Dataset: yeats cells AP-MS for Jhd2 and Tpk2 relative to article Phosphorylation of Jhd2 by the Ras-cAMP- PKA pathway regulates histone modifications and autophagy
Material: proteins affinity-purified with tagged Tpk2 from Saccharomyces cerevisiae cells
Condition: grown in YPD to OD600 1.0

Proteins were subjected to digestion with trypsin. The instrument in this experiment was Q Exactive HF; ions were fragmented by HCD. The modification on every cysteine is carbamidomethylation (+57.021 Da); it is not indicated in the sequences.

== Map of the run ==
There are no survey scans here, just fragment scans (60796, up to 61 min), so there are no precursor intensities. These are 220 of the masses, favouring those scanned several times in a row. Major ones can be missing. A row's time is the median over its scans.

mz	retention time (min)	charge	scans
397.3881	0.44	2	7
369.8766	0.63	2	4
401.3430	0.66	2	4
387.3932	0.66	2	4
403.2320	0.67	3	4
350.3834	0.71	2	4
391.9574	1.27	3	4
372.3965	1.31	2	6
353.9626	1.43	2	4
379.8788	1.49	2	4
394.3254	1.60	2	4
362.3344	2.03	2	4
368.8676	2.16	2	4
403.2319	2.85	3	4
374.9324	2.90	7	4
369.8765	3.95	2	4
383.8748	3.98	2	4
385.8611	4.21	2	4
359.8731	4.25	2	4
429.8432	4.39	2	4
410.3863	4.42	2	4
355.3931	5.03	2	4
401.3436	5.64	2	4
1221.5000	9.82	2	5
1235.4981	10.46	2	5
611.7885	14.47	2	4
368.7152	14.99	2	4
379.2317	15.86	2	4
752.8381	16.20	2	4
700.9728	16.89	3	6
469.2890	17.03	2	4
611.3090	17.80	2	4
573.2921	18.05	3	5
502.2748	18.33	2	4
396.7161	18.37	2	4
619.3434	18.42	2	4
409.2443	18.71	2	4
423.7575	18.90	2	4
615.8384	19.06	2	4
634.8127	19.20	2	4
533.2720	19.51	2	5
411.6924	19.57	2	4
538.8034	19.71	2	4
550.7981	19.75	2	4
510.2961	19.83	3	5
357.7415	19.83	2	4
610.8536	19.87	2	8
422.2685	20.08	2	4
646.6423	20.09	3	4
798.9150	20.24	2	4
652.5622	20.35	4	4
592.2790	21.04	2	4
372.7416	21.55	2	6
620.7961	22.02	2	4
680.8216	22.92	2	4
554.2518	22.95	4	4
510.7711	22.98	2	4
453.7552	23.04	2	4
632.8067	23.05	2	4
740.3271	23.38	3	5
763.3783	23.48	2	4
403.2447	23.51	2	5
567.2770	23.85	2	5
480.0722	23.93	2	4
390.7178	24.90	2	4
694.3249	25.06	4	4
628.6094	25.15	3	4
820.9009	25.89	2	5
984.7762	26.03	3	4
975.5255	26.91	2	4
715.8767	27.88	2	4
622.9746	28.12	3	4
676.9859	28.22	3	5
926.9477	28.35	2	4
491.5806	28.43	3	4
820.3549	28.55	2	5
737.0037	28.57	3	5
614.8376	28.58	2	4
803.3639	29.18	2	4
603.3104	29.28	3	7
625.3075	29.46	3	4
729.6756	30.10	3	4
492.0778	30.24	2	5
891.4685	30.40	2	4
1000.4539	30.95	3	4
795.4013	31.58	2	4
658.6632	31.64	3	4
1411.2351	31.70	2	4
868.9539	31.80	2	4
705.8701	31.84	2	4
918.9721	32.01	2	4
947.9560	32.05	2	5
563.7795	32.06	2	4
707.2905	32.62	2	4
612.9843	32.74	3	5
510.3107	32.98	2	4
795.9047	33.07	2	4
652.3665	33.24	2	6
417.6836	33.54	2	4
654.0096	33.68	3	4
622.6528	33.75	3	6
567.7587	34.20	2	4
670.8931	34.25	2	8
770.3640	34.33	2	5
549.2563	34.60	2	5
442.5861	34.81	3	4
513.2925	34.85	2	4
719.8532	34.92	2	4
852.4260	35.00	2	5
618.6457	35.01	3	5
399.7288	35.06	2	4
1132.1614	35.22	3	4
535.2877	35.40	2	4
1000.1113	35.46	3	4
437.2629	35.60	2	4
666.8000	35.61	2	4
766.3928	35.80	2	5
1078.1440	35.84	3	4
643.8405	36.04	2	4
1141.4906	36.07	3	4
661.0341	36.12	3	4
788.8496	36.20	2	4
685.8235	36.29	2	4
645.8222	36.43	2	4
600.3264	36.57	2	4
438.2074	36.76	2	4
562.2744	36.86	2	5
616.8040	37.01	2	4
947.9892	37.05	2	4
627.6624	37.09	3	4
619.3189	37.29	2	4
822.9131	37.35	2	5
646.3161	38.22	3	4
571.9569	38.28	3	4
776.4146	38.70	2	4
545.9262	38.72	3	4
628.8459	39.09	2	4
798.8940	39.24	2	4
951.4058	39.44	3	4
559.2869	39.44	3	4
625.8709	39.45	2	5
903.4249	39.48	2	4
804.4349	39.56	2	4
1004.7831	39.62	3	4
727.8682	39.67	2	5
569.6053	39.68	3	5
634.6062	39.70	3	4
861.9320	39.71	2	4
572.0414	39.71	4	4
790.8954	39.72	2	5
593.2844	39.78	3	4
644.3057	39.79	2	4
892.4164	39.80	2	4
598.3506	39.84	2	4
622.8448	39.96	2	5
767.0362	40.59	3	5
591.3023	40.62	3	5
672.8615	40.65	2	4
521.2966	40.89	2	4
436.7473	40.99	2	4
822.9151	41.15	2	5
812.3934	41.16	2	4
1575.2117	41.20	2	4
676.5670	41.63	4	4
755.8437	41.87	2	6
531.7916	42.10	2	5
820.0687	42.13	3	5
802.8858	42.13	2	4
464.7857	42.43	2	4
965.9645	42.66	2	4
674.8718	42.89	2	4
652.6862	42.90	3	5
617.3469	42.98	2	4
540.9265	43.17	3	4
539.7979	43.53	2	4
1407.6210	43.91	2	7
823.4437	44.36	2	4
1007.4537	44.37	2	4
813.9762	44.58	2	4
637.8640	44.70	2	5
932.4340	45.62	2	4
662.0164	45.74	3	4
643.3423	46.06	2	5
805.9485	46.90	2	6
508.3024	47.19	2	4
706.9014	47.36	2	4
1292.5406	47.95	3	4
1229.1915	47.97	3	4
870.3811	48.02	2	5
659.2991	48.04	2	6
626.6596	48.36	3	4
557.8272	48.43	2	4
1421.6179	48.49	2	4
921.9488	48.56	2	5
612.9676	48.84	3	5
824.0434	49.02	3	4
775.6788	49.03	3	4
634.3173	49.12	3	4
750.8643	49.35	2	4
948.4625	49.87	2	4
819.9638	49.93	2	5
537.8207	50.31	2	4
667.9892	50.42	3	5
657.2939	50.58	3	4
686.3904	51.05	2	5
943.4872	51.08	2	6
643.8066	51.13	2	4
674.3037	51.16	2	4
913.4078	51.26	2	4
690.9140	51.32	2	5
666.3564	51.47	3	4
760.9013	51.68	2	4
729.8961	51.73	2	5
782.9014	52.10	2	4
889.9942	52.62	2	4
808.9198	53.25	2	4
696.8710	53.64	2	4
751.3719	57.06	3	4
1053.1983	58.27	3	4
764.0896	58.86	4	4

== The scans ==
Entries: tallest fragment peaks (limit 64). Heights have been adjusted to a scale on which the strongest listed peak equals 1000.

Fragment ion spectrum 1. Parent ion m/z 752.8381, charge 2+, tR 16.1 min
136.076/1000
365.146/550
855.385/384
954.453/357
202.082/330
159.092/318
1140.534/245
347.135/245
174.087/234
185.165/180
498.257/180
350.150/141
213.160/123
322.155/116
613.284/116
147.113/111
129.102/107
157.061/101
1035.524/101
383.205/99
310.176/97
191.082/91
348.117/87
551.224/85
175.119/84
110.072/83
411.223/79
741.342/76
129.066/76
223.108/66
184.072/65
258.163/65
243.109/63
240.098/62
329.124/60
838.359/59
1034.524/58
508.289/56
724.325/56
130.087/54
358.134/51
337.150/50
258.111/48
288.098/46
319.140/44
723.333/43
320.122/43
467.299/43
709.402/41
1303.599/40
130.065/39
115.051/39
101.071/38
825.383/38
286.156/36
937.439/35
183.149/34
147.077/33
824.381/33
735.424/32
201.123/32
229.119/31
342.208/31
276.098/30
Identified fragments: 147.113 -> y1, 310.176 -> y2, 411.223 -> y3, 498.257 -> y4, 613.284 -> y5, 741.342 -> y6, 855.385 -> y7, 954.453 -> y8, 1140.534 -> y9, 1303.599 -> y10, 202.082 -> b2, 365.146 -> b3, 551.224 -> b4, 129.102 -> y1-H2O, 130.087 -> y1-NH3, 723.333 -> y6-H2O, 838.359 -> y7-NH3, 184.072 -> b2-H2O, 347.135 -> b3-H2O, 348.117 -> b3-NH3, 174.087 -> a2, 337.150 -> a3, 243.109 -> int NQ, 286.156 -> int WV, 322.155 -> int YW-CO, 350.150 -> int YW, 358.134 -> int NQD, 101.071 -> Q immonium, 136.076 -> Y immonium, 159.092 -> W immonium
Leading candidate: NSYWVNQDSTYK
Est. probability: 0.99

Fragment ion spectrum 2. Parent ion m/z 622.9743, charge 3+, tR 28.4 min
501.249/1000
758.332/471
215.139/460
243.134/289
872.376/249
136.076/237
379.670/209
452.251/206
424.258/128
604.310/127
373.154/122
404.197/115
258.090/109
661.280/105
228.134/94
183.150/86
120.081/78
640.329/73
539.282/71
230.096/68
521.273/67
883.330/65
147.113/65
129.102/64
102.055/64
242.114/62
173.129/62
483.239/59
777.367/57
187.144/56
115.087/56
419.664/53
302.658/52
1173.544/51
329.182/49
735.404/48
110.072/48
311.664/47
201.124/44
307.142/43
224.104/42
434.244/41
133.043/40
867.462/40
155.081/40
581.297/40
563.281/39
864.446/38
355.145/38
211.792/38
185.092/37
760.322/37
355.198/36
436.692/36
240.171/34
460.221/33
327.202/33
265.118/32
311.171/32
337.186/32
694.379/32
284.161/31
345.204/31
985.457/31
Identified fragments: 147.113 -> y1, 307.142 -> y2, 404.197 -> y3, 501.249 -> y4, 661.280 -> y5, 758.332 -> y6, 379.670 -> y6++, 872.376 -> y7, 436.692 -> y7++, 985.457 -> y8, 1173.544 -> y10, 243.134 -> b2, 581.297 -> b6, 694.379 -> b7, 129.102 -> y1-H2O, 483.239 -> y4-H2O, 563.281 -> b6-H2O, 864.446 -> b9-H2O, 215.139 -> a2, 155.081 -> int GP, 173.129 -> int IS-CO, 185.092 -> int PS, 201.124 -> int IS, 224.104 -> int PSG-H2O, 228.134 -> int IN, 230.096 -> int PC-CO, 242.114 -> int PSG, 258.090 -> int PC, 311.171 -> int TIN-H2O, 329.182 -> int TIN, 355.145 -> int PCP, 355.198 -> int SGPI, 452.251 -> int PSGPI, 539.282 -> int PSGPIS, 102.055 -> E immonium, 133.043 -> C(cam) immonium
Leading candidate: LEPSGPISTINPCPPCK
Est. probability: 0.99

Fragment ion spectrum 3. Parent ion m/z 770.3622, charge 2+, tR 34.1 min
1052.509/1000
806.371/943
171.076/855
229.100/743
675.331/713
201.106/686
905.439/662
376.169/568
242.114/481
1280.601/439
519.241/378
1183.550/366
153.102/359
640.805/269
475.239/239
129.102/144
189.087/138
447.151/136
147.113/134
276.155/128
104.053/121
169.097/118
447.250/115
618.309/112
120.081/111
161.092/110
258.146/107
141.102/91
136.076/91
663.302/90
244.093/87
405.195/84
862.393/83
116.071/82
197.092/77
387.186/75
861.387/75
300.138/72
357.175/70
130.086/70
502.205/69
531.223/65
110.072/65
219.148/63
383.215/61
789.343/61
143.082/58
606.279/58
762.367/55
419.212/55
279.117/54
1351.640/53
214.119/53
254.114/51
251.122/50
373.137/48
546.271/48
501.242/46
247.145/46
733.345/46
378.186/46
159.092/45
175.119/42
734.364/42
Identified fragments: 147.113 -> y1, 276.155 -> y2, 405.195 -> y3, 519.241 -> y4, 618.309 -> y5, 675.331 -> y6, 806.371 -> y7, 905.439 -> y8, 1052.509 -> y9, 1183.550 -> y10, 1280.601 -> y11, 640.805 -> y11++, 1351.640 -> y12, 189.087 -> b2, 357.175 -> b4, 129.102 -> y1-H2O, 130.086 -> y1-NH3, 258.146 -> y2-H2O, 387.186 -> y3-H2O, 789.343 -> y7-NH3, 171.076 -> b2-H2O, 242.114 -> b3-H2O, 161.092 -> a2, 141.102 -> int AP-CO, 169.097 -> int AP, 201.106 -> int PM-CO, 214.119 -> int VN, 219.148 -> int FV-CO, 229.100 -> int PM, 244.093 -> int NE, 247.145 -> int FV, 251.122 -> int MF-CO, 279.117 -> int MF, 300.138 -> int APM, 373.137 -> int NEE, 376.169 -> int PMF, 378.186 -> int MFV, 475.239 -> int PMFV, 606.279 -> int PMFVM, 663.302 -> int PMFVMG, 104.053 -> M immonium, 120.081 -> F immonium
Leading candidate: STAPMFVMGVNEEK
Est. probability: 0.99

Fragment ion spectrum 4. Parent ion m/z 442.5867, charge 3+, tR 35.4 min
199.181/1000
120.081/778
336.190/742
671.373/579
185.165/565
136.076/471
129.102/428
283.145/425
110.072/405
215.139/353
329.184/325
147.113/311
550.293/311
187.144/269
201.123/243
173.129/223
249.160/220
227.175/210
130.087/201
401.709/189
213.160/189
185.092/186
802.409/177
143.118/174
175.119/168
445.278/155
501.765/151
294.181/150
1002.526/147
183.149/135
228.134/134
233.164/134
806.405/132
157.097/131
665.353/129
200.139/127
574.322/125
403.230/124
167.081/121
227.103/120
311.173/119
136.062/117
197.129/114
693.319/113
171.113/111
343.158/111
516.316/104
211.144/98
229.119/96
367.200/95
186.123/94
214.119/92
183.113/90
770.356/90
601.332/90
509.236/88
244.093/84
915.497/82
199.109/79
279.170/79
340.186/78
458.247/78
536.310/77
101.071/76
Identified fragments: 147.113 -> y1, 294.181 -> y2, 536.310 -> y4, 665.353 -> y5, 802.409 -> y6, 401.709 -> y6++, 915.497 -> y7, 458.247 -> y7++, 1002.526 -> y8, 501.765 -> y8++, 550.293 -> y9++, 367.200 -> y9+++, 227.175 -> b2, 129.102 -> y1-H2O, 130.087 -> y1-NH3, 199.181 -> a2, 509.236 -> int LHEE, 693.319 -> int PSLHEE, 110.072 -> H immonium, 120.081 -> F immonium
Leading candidate: LIPSLHEELFK
Est. probability: 0.99

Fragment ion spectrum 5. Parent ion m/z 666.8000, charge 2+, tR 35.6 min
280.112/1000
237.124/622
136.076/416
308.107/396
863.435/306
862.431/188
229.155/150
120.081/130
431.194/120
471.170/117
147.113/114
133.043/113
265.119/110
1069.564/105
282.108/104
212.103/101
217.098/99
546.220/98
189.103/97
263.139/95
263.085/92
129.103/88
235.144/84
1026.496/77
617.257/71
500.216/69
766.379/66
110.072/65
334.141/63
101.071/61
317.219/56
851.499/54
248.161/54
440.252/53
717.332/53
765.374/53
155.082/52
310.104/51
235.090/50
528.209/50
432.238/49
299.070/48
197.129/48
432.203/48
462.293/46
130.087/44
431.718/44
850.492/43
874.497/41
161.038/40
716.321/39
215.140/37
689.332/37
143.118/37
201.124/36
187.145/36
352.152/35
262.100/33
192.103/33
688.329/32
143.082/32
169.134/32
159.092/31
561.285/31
Identified fragments: 147.113 -> y1, 317.219 -> y3, 561.285 -> y5, 765.374 -> y7, 862.431 -> y8, 431.718 -> y8++, 308.107 -> b2, 471.170 -> b3, 129.103 -> y1-H2O, 130.087 -> y1-NH3, 229.155 -> y2-NH3, 133.043 -> a1, 280.112 -> a2, 155.082 -> int PG, 334.141 -> int GFE, 431.194 -> int PGFE, 546.220 -> int PGFED, 617.257 -> int PGFEDA, 120.081 -> F immonium, 136.076 -> Y immonium
Leading candidate: CFYPGFEDAVK
Est. probability: 0.99

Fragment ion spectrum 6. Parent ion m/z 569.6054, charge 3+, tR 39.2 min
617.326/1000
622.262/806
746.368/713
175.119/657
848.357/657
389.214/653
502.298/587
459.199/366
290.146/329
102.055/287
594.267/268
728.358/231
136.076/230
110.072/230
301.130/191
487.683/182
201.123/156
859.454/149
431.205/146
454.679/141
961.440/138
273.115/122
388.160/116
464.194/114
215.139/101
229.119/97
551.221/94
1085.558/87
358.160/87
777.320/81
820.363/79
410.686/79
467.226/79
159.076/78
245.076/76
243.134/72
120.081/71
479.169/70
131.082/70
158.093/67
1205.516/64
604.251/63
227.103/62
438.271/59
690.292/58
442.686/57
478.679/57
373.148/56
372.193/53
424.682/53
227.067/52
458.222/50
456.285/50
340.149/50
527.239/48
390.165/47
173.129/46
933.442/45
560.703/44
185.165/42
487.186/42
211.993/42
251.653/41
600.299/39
Identified fragments: 175.119 -> y1, 290.146 -> y2, 389.214 -> y3, 502.298 -> y4, 251.653 -> y4++, 617.326 -> y5, 746.368 -> y6, 859.454 -> y7, 159.076 -> b2, 459.199 -> b4, 622.262 -> b5, 848.357 -> b7, 424.682 -> b7++, 961.440 -> b8, 1205.516 -> b10, 158.093 -> y1-NH3, 600.299 -> y5-NH3, 728.358 -> y6-H2O, 604.251 -> b5-H2O, 131.082 -> a2, 431.205 -> a4, 594.267 -> a5, 820.363 -> a7, 933.442 -> a8, 201.123 -> int DL-CO, 215.139 -> int EI-CO, 227.067 -> int ED-H2O, 227.103 -> int PE, 229.119 -> int DL, 243.134 -> int EI, 245.076 -> int ED, 301.130 -> int YH, 340.149 -> int IED-H2O, 358.160 -> int IED, 388.160 -> int SYH, 390.165 -> int YPE, 464.194 -> int YHY, 551.221 -> int SYHY, 102.055 -> E immonium, 110.072 -> H immonium, 136.076 -> Y immonium
Leading candidate: ASYHYPEIEDLVDR
Est. probability: 0.99

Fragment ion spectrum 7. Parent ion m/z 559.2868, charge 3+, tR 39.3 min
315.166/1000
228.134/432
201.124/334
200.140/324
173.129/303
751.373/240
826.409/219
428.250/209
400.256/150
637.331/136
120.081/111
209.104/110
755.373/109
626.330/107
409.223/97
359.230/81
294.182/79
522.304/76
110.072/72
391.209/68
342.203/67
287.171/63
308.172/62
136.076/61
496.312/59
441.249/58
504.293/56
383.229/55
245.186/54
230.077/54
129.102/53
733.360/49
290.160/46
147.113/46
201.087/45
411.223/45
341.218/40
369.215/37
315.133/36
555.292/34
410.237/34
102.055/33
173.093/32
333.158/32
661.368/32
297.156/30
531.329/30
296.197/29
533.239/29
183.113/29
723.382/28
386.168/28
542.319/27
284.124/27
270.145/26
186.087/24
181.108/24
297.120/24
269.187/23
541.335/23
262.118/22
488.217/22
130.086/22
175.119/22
Identified fragments: 147.113 -> y1, 294.182 -> y2, 441.249 -> y3, 555.292 -> y4, 626.330 -> y5, 755.373 -> y6, 826.409 -> y7, 209.104 -> b2, 308.172 -> b3, 409.223 -> b4, 522.304 -> b5, 637.331 -> b6, 751.373 -> b7, 129.102 -> y1-H2O, 130.086 -> y1-NH3, 290.160 -> b3-H2O, 391.209 -> b4-H2O, 504.293 -> b5-H2O, 733.360 -> b7-H2O, 181.108 -> a2, 723.382 -> a7, 297.120 -> int EAN-H2O, 315.133 -> int EAN, 333.158 -> int ANF, 386.168 -> int AEAN, 102.055 -> E immonium, 110.072 -> H immonium, 120.081 -> F immonium
Leading candidate: HAVTIDNVAEANFFK
Est. probability: 0.99

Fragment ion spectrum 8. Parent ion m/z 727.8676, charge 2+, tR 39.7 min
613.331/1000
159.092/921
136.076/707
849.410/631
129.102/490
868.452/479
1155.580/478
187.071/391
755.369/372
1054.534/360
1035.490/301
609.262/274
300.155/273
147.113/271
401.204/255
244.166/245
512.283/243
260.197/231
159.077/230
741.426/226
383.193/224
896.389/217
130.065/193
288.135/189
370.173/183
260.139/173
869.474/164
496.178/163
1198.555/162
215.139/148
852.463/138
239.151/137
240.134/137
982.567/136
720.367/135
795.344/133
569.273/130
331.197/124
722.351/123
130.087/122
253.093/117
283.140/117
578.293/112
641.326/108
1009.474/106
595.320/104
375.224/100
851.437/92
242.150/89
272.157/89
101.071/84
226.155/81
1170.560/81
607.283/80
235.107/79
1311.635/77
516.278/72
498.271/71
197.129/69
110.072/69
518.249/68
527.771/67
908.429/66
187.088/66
Identified fragments: 147.113 -> y1, 260.197 -> y2, 375.224 -> y3, 512.283 -> y4, 641.326 -> y5, 755.369 -> y6, 868.452 -> y7, 1054.534 -> y8, 527.771 -> y8++, 1155.580 -> y9, 578.293 -> y9++, 187.071 -> b2, 300.155 -> b3, 401.204 -> b4, 129.102 -> y1-H2O, 130.087 -> y1-NH3, 383.193 -> b4-H2O, 569.273 -> b5-H2O, 159.077 -> a2, 272.157 -> a3, 197.129 -> int IT-H2O, 215.139 -> int IT, 253.093 -> int HD, 260.139 -> int TW-CO, 288.135 -> int TW, 496.178 -> int NEHD, 110.072 -> H immonium, 159.092 -> W immonium
Leading candidate: DAITWLNEHDIK
Est. probability: 0.99

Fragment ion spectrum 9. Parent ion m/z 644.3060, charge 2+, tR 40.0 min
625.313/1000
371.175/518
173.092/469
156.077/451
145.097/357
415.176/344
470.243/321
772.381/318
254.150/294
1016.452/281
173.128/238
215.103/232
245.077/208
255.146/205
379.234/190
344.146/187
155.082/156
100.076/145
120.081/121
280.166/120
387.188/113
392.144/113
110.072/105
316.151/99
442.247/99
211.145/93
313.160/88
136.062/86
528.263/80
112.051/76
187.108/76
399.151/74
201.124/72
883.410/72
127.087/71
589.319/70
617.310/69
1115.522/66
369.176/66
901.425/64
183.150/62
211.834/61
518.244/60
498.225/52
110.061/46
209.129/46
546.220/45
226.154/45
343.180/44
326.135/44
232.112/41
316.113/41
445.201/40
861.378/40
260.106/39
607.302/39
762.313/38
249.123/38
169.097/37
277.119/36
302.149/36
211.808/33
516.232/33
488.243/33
Identified fragments: 156.077 -> y1, 255.146 -> y2, 415.176 -> y3, 528.263 -> y4, 625.313 -> y5, 313.160 -> y5++, 772.381 -> y6, 901.425 -> y7, 1016.452 -> y8, 1115.522 -> y9, 173.092 -> b2, 387.188 -> b4, 516.232 -> b5, 883.410 -> y7-H2O, 155.082 -> b2-H2O, 254.150 -> b3-H2O, 369.176 -> b4-H2O, 498.225 -> b5-H2O, 145.097 -> a2, 173.128 -> int TV-CO, 183.150 -> int PL-CO, 187.108 -> int VD-CO, 201.124 -> int TV, 211.145 -> int PL, 215.103 -> int VD, 232.112 -> int CV-CO, 245.077 -> int DE, 249.123 -> int EF-CO, 260.106 -> int CV, 277.119 -> int EF, 316.151 -> int TVD, 326.135 -> int VDE-H2O, 344.146 -> int VDE, 371.175 -> int PLC, 392.144 -> int DEF, 470.243 -> int PLCV, 518.244 -> int FPLC, 110.072 -> H immonium, 120.081 -> F immonium
Leading candidate: ATVDEFPLCVH
Est. probability: 0.99

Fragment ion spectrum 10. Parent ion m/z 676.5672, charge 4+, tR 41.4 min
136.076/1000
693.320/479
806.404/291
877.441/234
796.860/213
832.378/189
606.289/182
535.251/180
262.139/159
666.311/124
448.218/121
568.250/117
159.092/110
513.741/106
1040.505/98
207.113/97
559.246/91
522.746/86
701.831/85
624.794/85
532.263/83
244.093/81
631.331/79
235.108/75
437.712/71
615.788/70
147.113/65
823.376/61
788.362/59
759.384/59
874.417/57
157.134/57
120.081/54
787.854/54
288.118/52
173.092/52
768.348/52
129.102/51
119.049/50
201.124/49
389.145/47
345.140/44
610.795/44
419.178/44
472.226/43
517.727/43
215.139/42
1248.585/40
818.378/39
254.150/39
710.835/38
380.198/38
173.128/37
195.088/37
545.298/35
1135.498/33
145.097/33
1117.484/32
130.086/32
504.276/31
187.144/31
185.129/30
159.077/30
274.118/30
Identified fragments: 147.113 -> y1, 262.139 -> y2, 448.218 -> y3, 535.251 -> y4, 606.289 -> y5, 693.320 -> y6, 806.404 -> y7, 877.441 -> y8, 1040.505 -> y9, 195.088 -> b2, 419.178 -> b4, 532.263 -> b5, 631.331 -> b6, 759.384 -> b7, 380.198 -> b7++, 874.417 -> b8, 437.712 -> b8++, 517.727 -> b9++, 1135.498 -> b10, 568.250 -> b10++, 1248.585 -> b11, 624.794 -> b11++, 710.835 -> b13++, 768.348 -> b14++, 796.860 -> b15++, 832.378 -> b16++, 129.102 -> y1-H2O, 130.086 -> y1-NH3, 1117.484 -> b10-H2O, 559.246 -> b10-H2O++, 615.788 -> b11-H2O++, 666.311 -> b12-H2O++, 701.831 -> b13-H2O++, 787.854 -> b15-H2O++, 823.376 -> b16-H2O++, 145.097 -> int TA-CO, 157.134 -> int AL-CO, 159.077 -> int SA, 173.092 -> int TA, 173.128 -> int LS-CO, 185.129 -> int AL, 187.144 -> int TL-CO, 201.124 -> int LS, 207.113 -> int AY-CO, 215.139 -> int TL, 235.108 -> int AY, 244.093 -> int QD, 274.118 -> int SW, 288.118 -> int TAD, 345.140 -> int TADG, 389.145 -> int SWD, 136.076 -> Y immonium, 159.092 -> W immonium, 788.362 -> b15-H2O++ isotope
Leading candidate: GHSHIVQDCTLTADGAYALSASWDK
Est. probability: 0.99

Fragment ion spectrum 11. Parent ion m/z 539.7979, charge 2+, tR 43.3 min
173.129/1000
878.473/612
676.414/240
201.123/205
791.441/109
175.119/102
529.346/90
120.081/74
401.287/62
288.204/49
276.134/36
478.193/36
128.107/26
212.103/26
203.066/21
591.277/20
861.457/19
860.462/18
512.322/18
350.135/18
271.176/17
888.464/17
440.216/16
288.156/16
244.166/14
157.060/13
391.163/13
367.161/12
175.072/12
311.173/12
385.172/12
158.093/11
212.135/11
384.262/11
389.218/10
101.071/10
Identified fragments: 175.119 -> y1, 288.204 -> y2, 401.287 -> y3, 529.346 -> y4, 676.414 -> y5, 791.441 -> y6, 878.473 -> y7, 201.123 -> b2, 288.156 -> b3, 158.093 -> y1-NH3, 271.176 -> y2-NH3, 384.262 -> y3-NH3, 512.322 -> y4-NH3, 860.462 -> y7-H2O, 385.172 -> b4-H2O, 173.129 -> a2, 175.072 -> int SD-CO, 203.066 -> int SD, 276.134 -> int FQ, 350.135 -> int SDF, 389.218 -> int FQI, 391.163 -> int DFQ, 478.193 -> int SDFQ, 101.071 -> Q immonium, 120.081 -> F immonium
Leading candidate: SLSDFQILR
Est. probability: 0.99

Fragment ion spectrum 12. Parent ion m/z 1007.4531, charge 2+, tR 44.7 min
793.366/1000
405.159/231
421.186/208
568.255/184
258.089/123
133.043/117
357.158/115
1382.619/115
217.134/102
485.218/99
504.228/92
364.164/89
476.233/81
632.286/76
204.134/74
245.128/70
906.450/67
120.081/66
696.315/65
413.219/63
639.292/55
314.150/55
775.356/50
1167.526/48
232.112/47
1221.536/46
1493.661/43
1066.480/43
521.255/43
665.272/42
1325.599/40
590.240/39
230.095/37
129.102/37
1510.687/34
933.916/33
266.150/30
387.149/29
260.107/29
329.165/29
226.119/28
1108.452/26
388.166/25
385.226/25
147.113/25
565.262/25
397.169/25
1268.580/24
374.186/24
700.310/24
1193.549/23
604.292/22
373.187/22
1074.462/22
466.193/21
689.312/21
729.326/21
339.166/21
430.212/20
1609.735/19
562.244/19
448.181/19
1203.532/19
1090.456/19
Identified fragments: 147.113 -> y1, 204.134 -> y2, 364.164 -> y3, 421.186 -> y4, 568.255 -> y5, 639.292 -> y6, 696.315 -> y7, 793.366 -> y8, 906.450 -> y9, 1066.480 -> y10, 1167.526 -> y11, 1268.580 -> y12, 1325.599 -> y13, 1382.619 -> y14, 1510.687 -> y15, 1609.735 -> y16, 933.916 -> y18++, 245.128 -> b2, 405.159 -> b3, 504.228 -> b4, 632.286 -> b5, 689.312 -> b6, 1108.452 -> b10, 1221.536 -> b11, 129.102 -> y1-H2O, 1493.661 -> y15-NH3, 387.149 -> b3-H2O, 1203.532 -> b11-H2O, 217.134 -> a2, 476.233 -> a4, 604.292 -> a5, 1193.549 -> a11, 226.119 -> int PGA, 230.095 -> int PC-CO, 232.112 -> int CV-CO, 258.089 -> int PC, 260.107 -> int CV, 357.158 -> int PCV, 373.187 -> int PGAF, 388.166 -> int CVQ, 430.212 -> int PGAFG, 485.218 -> int PCVQ, 590.240 -> int PGAFGC, 120.081 -> F immonium, 133.043 -> C(cam) immonium
Leading candidate: FPCVQGGTTCIPGAFGCGK
Est. probability: 0.99

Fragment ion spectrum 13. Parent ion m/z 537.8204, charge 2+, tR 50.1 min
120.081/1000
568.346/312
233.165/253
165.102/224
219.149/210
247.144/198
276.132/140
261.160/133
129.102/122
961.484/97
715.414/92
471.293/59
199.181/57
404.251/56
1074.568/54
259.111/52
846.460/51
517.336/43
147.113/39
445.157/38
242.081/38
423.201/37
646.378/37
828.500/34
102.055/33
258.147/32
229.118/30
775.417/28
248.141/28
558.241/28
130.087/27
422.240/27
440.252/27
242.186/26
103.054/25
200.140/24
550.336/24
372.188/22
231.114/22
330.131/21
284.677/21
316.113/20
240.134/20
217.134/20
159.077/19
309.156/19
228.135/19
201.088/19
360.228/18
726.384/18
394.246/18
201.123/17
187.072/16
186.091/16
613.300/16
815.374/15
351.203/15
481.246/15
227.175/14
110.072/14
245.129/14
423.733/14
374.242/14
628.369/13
Identified fragments: 147.113 -> y1, 374.242 -> y3, 471.293 -> y4, 568.346 -> y5, 284.677 -> y5++, 715.414 -> y6, 828.500 -> y7, 247.144 -> b2, 360.228 -> b3, 129.102 -> y1-H2O, 130.087 -> y1-NH3, 242.186 -> y2-H2O, 219.149 -> a2, 200.140 -> int NI-CO, 217.134 -> int FP-CO, 228.135 -> int NI, 233.165 -> int FI-CO, 245.129 -> int FP, 261.160 -> int FI, 309.156 -> int PPN, 422.240 -> int PPNI, 120.081 -> F immonium
Leading candidate: VFIFPPNIK
Est. probability: 0.99

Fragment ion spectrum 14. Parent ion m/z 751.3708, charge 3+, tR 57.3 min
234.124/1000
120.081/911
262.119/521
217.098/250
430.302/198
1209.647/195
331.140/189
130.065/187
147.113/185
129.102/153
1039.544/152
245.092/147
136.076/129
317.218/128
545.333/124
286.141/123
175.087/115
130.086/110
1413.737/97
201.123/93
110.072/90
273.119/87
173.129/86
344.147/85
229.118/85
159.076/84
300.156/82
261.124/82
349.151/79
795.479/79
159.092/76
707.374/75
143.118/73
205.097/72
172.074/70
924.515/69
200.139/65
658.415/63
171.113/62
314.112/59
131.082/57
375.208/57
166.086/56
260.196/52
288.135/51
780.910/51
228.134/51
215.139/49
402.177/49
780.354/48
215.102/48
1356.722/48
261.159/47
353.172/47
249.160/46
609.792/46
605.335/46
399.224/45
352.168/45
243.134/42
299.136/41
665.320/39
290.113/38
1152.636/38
Identified fragments: 147.113 -> y1, 260.196 -> y2, 317.218 -> y3, 430.302 -> y4, 545.333 -> y5, 658.415 -> y6, 795.479 -> y7, 924.515 -> y8, 1039.544 -> y9, 1152.636 -> y10, 1209.647 -> y11, 605.335 -> y11++, 1356.722 -> y12, 1413.737 -> y13, 707.374 -> y13++, 780.910 -> y14++, 262.119 -> b2, 349.151 -> b3, 129.102 -> y1-H2O, 130.086 -> y1-NH3, 245.092 -> b2-NH3, 331.140 -> b3-H2O, 402.177 -> b4-H2O, 234.124 -> a2, 131.082 -> int SA-CO, 143.118 -> int GI-CO, 159.076 -> int SA, 171.113 -> int GI, 201.123 -> int ID-CO, 205.097 -> int FG, 229.118 -> int ID, 273.119 -> int TGN, 286.141 -> int GID, 352.168 -> int FGF, 399.224 -> int IDLG, 110.072 -> H immonium, 120.081 -> F immonium
Leading candidate: NFSATGNFGFGIDEHIDLGIK
Est. probability: 0.99

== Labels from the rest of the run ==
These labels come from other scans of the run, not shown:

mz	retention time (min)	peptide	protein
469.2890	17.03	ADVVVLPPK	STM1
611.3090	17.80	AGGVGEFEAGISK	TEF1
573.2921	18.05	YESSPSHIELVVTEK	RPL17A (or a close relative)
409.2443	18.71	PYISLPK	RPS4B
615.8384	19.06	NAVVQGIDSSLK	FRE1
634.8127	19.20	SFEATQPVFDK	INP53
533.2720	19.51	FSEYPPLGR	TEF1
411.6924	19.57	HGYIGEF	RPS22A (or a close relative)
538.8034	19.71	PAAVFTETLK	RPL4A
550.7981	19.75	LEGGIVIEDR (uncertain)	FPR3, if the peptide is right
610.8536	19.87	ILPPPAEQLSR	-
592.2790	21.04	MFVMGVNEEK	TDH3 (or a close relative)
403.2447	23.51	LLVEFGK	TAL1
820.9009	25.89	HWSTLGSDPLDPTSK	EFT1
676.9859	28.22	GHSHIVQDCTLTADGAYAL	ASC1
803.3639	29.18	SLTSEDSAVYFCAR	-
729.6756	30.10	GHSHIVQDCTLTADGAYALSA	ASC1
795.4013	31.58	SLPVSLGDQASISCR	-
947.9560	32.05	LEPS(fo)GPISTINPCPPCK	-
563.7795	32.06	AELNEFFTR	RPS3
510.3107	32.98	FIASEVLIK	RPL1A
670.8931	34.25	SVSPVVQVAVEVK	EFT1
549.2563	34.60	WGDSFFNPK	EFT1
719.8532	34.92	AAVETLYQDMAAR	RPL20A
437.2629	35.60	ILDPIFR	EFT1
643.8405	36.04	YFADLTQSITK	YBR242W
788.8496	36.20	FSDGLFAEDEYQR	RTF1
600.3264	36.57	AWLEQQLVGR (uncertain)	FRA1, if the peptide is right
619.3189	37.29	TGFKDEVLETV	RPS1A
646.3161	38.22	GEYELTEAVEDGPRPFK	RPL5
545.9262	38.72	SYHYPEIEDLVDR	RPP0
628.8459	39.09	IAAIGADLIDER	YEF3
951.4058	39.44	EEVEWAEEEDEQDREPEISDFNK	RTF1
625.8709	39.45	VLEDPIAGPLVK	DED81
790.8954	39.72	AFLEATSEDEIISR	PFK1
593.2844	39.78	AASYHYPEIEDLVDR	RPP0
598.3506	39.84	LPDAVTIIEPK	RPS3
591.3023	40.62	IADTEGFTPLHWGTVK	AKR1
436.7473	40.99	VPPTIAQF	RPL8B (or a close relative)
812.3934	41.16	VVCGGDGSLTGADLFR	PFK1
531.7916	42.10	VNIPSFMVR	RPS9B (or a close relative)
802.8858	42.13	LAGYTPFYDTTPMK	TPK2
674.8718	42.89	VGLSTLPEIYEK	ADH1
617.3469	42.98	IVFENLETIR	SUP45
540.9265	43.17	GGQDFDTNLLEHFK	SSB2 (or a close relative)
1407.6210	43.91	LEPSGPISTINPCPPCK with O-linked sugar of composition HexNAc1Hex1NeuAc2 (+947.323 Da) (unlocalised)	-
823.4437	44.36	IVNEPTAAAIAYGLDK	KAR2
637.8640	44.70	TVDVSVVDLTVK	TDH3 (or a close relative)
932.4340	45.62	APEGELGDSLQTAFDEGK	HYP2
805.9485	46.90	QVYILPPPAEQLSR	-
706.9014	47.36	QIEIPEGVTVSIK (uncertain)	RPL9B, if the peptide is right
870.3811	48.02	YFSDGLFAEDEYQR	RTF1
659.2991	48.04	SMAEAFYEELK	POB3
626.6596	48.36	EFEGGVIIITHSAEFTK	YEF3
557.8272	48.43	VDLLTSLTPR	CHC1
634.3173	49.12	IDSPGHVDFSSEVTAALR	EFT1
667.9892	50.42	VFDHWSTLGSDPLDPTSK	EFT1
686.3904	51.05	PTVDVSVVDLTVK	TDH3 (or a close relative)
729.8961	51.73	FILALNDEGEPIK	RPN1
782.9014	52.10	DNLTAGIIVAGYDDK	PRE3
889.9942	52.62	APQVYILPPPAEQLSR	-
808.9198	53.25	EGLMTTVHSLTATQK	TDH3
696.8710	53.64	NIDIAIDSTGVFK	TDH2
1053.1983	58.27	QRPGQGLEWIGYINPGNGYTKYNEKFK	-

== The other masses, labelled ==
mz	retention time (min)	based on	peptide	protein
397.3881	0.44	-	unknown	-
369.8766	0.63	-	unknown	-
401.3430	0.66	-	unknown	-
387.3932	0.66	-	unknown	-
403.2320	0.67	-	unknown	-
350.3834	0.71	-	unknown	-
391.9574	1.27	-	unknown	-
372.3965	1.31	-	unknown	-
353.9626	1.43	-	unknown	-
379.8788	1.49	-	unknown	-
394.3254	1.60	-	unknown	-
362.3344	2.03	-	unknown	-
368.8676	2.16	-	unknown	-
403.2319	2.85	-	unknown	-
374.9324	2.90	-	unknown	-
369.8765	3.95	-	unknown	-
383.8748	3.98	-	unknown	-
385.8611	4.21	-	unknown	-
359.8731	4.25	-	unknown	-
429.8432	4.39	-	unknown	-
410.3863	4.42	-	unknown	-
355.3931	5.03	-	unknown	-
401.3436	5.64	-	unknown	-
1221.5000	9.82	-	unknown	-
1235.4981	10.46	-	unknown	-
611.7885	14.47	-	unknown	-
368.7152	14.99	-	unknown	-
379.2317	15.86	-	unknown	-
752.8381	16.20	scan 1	NSYWVNQDSTYK	RPL15A (or a close relative)
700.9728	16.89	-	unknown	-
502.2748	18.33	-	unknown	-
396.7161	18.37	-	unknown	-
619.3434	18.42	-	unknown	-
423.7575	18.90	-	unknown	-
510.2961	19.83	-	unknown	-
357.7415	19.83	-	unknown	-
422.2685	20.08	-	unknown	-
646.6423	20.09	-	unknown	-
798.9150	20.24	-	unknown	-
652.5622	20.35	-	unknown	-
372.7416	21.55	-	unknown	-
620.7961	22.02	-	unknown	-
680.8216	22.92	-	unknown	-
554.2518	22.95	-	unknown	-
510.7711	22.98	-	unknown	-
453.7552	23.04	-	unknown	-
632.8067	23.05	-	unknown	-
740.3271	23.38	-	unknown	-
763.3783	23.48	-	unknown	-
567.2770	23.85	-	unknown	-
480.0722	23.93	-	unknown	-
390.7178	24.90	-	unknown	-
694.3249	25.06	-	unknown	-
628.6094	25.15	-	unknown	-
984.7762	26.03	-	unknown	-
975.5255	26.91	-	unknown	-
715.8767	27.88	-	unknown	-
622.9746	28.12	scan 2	LEPSGPISTINPCPPCK	-
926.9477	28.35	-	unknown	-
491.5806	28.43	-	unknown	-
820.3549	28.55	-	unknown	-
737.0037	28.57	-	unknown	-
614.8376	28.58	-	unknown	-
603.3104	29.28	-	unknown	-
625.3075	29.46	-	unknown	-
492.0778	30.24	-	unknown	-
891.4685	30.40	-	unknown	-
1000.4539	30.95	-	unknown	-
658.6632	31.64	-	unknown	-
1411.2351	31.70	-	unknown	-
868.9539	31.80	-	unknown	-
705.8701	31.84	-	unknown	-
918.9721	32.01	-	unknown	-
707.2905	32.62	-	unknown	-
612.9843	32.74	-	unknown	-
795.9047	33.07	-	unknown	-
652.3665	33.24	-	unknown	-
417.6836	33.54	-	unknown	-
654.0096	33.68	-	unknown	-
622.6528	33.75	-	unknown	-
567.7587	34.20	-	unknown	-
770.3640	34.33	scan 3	STAPMFVMGVNEEK	TDH3 (or a close relative)
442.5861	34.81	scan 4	LIPSLHEELFK	THO2
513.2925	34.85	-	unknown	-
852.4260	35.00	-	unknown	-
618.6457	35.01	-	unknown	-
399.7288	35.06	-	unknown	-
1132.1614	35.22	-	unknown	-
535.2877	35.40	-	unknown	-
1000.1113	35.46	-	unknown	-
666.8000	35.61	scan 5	CFYPGFEDAVK	RTF1
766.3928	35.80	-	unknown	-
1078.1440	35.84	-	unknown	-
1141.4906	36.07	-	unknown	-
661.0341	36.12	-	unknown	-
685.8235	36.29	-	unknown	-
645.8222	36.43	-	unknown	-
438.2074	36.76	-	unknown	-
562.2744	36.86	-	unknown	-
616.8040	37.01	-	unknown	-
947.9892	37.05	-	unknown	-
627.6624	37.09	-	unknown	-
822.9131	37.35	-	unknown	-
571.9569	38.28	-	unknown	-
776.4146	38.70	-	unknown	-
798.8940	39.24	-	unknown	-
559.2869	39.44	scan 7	HAVTIDNVAEANFFK	EGD1
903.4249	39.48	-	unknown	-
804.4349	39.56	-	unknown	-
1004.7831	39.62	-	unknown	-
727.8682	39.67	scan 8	DAITWLNEHDIK	DED81
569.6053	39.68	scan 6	ASYHYPEIEDLVDR	RPP0
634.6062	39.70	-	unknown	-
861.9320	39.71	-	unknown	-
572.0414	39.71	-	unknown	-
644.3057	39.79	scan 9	ATVDEFPLCVH	RPL10
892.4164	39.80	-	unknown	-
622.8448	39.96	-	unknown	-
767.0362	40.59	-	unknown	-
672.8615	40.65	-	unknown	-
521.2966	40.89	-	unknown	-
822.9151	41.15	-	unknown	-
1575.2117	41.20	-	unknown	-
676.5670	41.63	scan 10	GHSHIVQDCTLTADGAYALSASWDK	ASC1
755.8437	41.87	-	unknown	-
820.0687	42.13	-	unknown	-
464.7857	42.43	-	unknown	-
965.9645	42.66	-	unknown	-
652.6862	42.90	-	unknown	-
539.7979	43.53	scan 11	SLSDFQILR	TPK3
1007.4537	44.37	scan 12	FPCVQGGTTCIPGAFGCGK	VMA1
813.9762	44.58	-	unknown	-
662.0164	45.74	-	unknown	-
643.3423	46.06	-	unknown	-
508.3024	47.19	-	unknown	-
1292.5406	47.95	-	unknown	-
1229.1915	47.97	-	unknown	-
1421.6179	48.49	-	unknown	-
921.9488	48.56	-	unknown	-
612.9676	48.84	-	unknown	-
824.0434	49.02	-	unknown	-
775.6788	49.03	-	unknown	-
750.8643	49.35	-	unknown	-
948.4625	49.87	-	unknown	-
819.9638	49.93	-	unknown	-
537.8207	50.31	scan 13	VFIFPPNIK	-
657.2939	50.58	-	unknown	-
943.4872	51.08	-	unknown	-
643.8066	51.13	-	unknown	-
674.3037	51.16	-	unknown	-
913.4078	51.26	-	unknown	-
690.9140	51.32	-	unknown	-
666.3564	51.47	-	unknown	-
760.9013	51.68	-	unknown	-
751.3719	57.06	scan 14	NFSATGNFGFGIDEHIDLGIK	RPL11A (or a close relative)
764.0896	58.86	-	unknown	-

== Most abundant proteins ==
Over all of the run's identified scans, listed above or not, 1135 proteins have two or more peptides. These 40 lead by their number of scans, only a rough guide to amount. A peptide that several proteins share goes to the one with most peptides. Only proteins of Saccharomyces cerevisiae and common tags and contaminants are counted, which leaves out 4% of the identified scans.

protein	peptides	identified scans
Elongation factor 3A (YEF3, P16521)	211	347
Elongation factor 2 (EFT1, P32324)	149	307
Glyceraldehyde-3-phosphate dehydrogenase 3 (TDH3, P00359)	85	213
Elongation factor 1-alpha (TEF1, P02994)	69	200
Multifunctional protein URA2 (URA2, P07259)	134	180
ATP-dependent 6-phosphofructokinase subunit alpha (PFK1, P16861)	109	161
Phosphoglycerate kinase (PGK1, P00560)	60	156
Fatty acid synthase subunit beta (FAS1, P07149)	120	155
Pyruvate kinase 1 (CDC19, P00549)	70	150
Ribosome-associated molecular chaperone SSB2 (SSB2, P40150)	87	138
Small ribosomal subunit protein eS1A (RPS1A, P33442)	46	130
Acetyl-CoA carboxylase (ACC1, Q00955)	82	115
Fatty acid synthase subunit alpha (FAS2, P19097)	94	114
Elongation factor 1-gamma 2 (TEF4, P36008)	68	104
Ketol-acid reductoisomerase, mitochondrial (ILV5, P06168)	59	104
Small ribosomal subunit protein uS3 (RPS3, P05750)	43	104
V-type proton ATPase catalytic subunit A (VMA1, P17255)	74	102
Large ribosomal subunit protein uL18 (RPL5, P26321)	59	102
cAMP-dependent protein kinase regulatory subunit (BCY1, P07278)	59	101
ATP-dependent 6-phosphofructokinase subunit beta (PFK2, P16862)	68	100
Large ribosomal subunit protein uL10 (RPP0, P05317)	40	97
Small ribosomal subunit protein RACK1 (ASC1, P38011)	59	95
Large ribosomal subunit protein eL8B (RPL8B, P29453)	44	93
Alcohol dehydrogenase 1 (ADH1, P00330)	40	90
Large ribosomal subunit protein uL3 (RPL3, P14126)	47	89
Large ribosomal subunit protein uL4A (RPL4A, P10664)	42	88
Threonine--tRNA ligase, cytoplasmic (THS1, P04801)	59	87
Clathrin heavy chain (CHC1, P22137)	67	86
Asparagine--tRNA ligase, cytoplasmic (DED81, P38707)	56	86
Aspartate--tRNA ligase, cytoplasmic (DPS1, P04802)	60	84
Heat shock protein SSA2 (SSA2, P10592)	46	84
6-phosphogluconate dehydrogenase, decarboxylating 1 (GND1, P38720)	52	82
Transketolase 1 (TKL1, P23254)	56	75
Protein SCP160 (SCP160, P06105)	60	73
Heat shock protein homolog SSE1 (SSE1, P32589)	56	72
Cell division control protein 48 (CDC48, P25694)	47	71
Lysine--tRNA ligase, cytoplasmic (KRS1, P15180)	45	71
Ribosome-associated complex subunit SSZ1 (SSZ1, P38788)	47	70
C-1-tetrahydrofolate synthase, cytoplasmic (ADE3, P07245)	51	69
cAMP-dependent protein kinase type 2 (TPK2, P06245)	47	69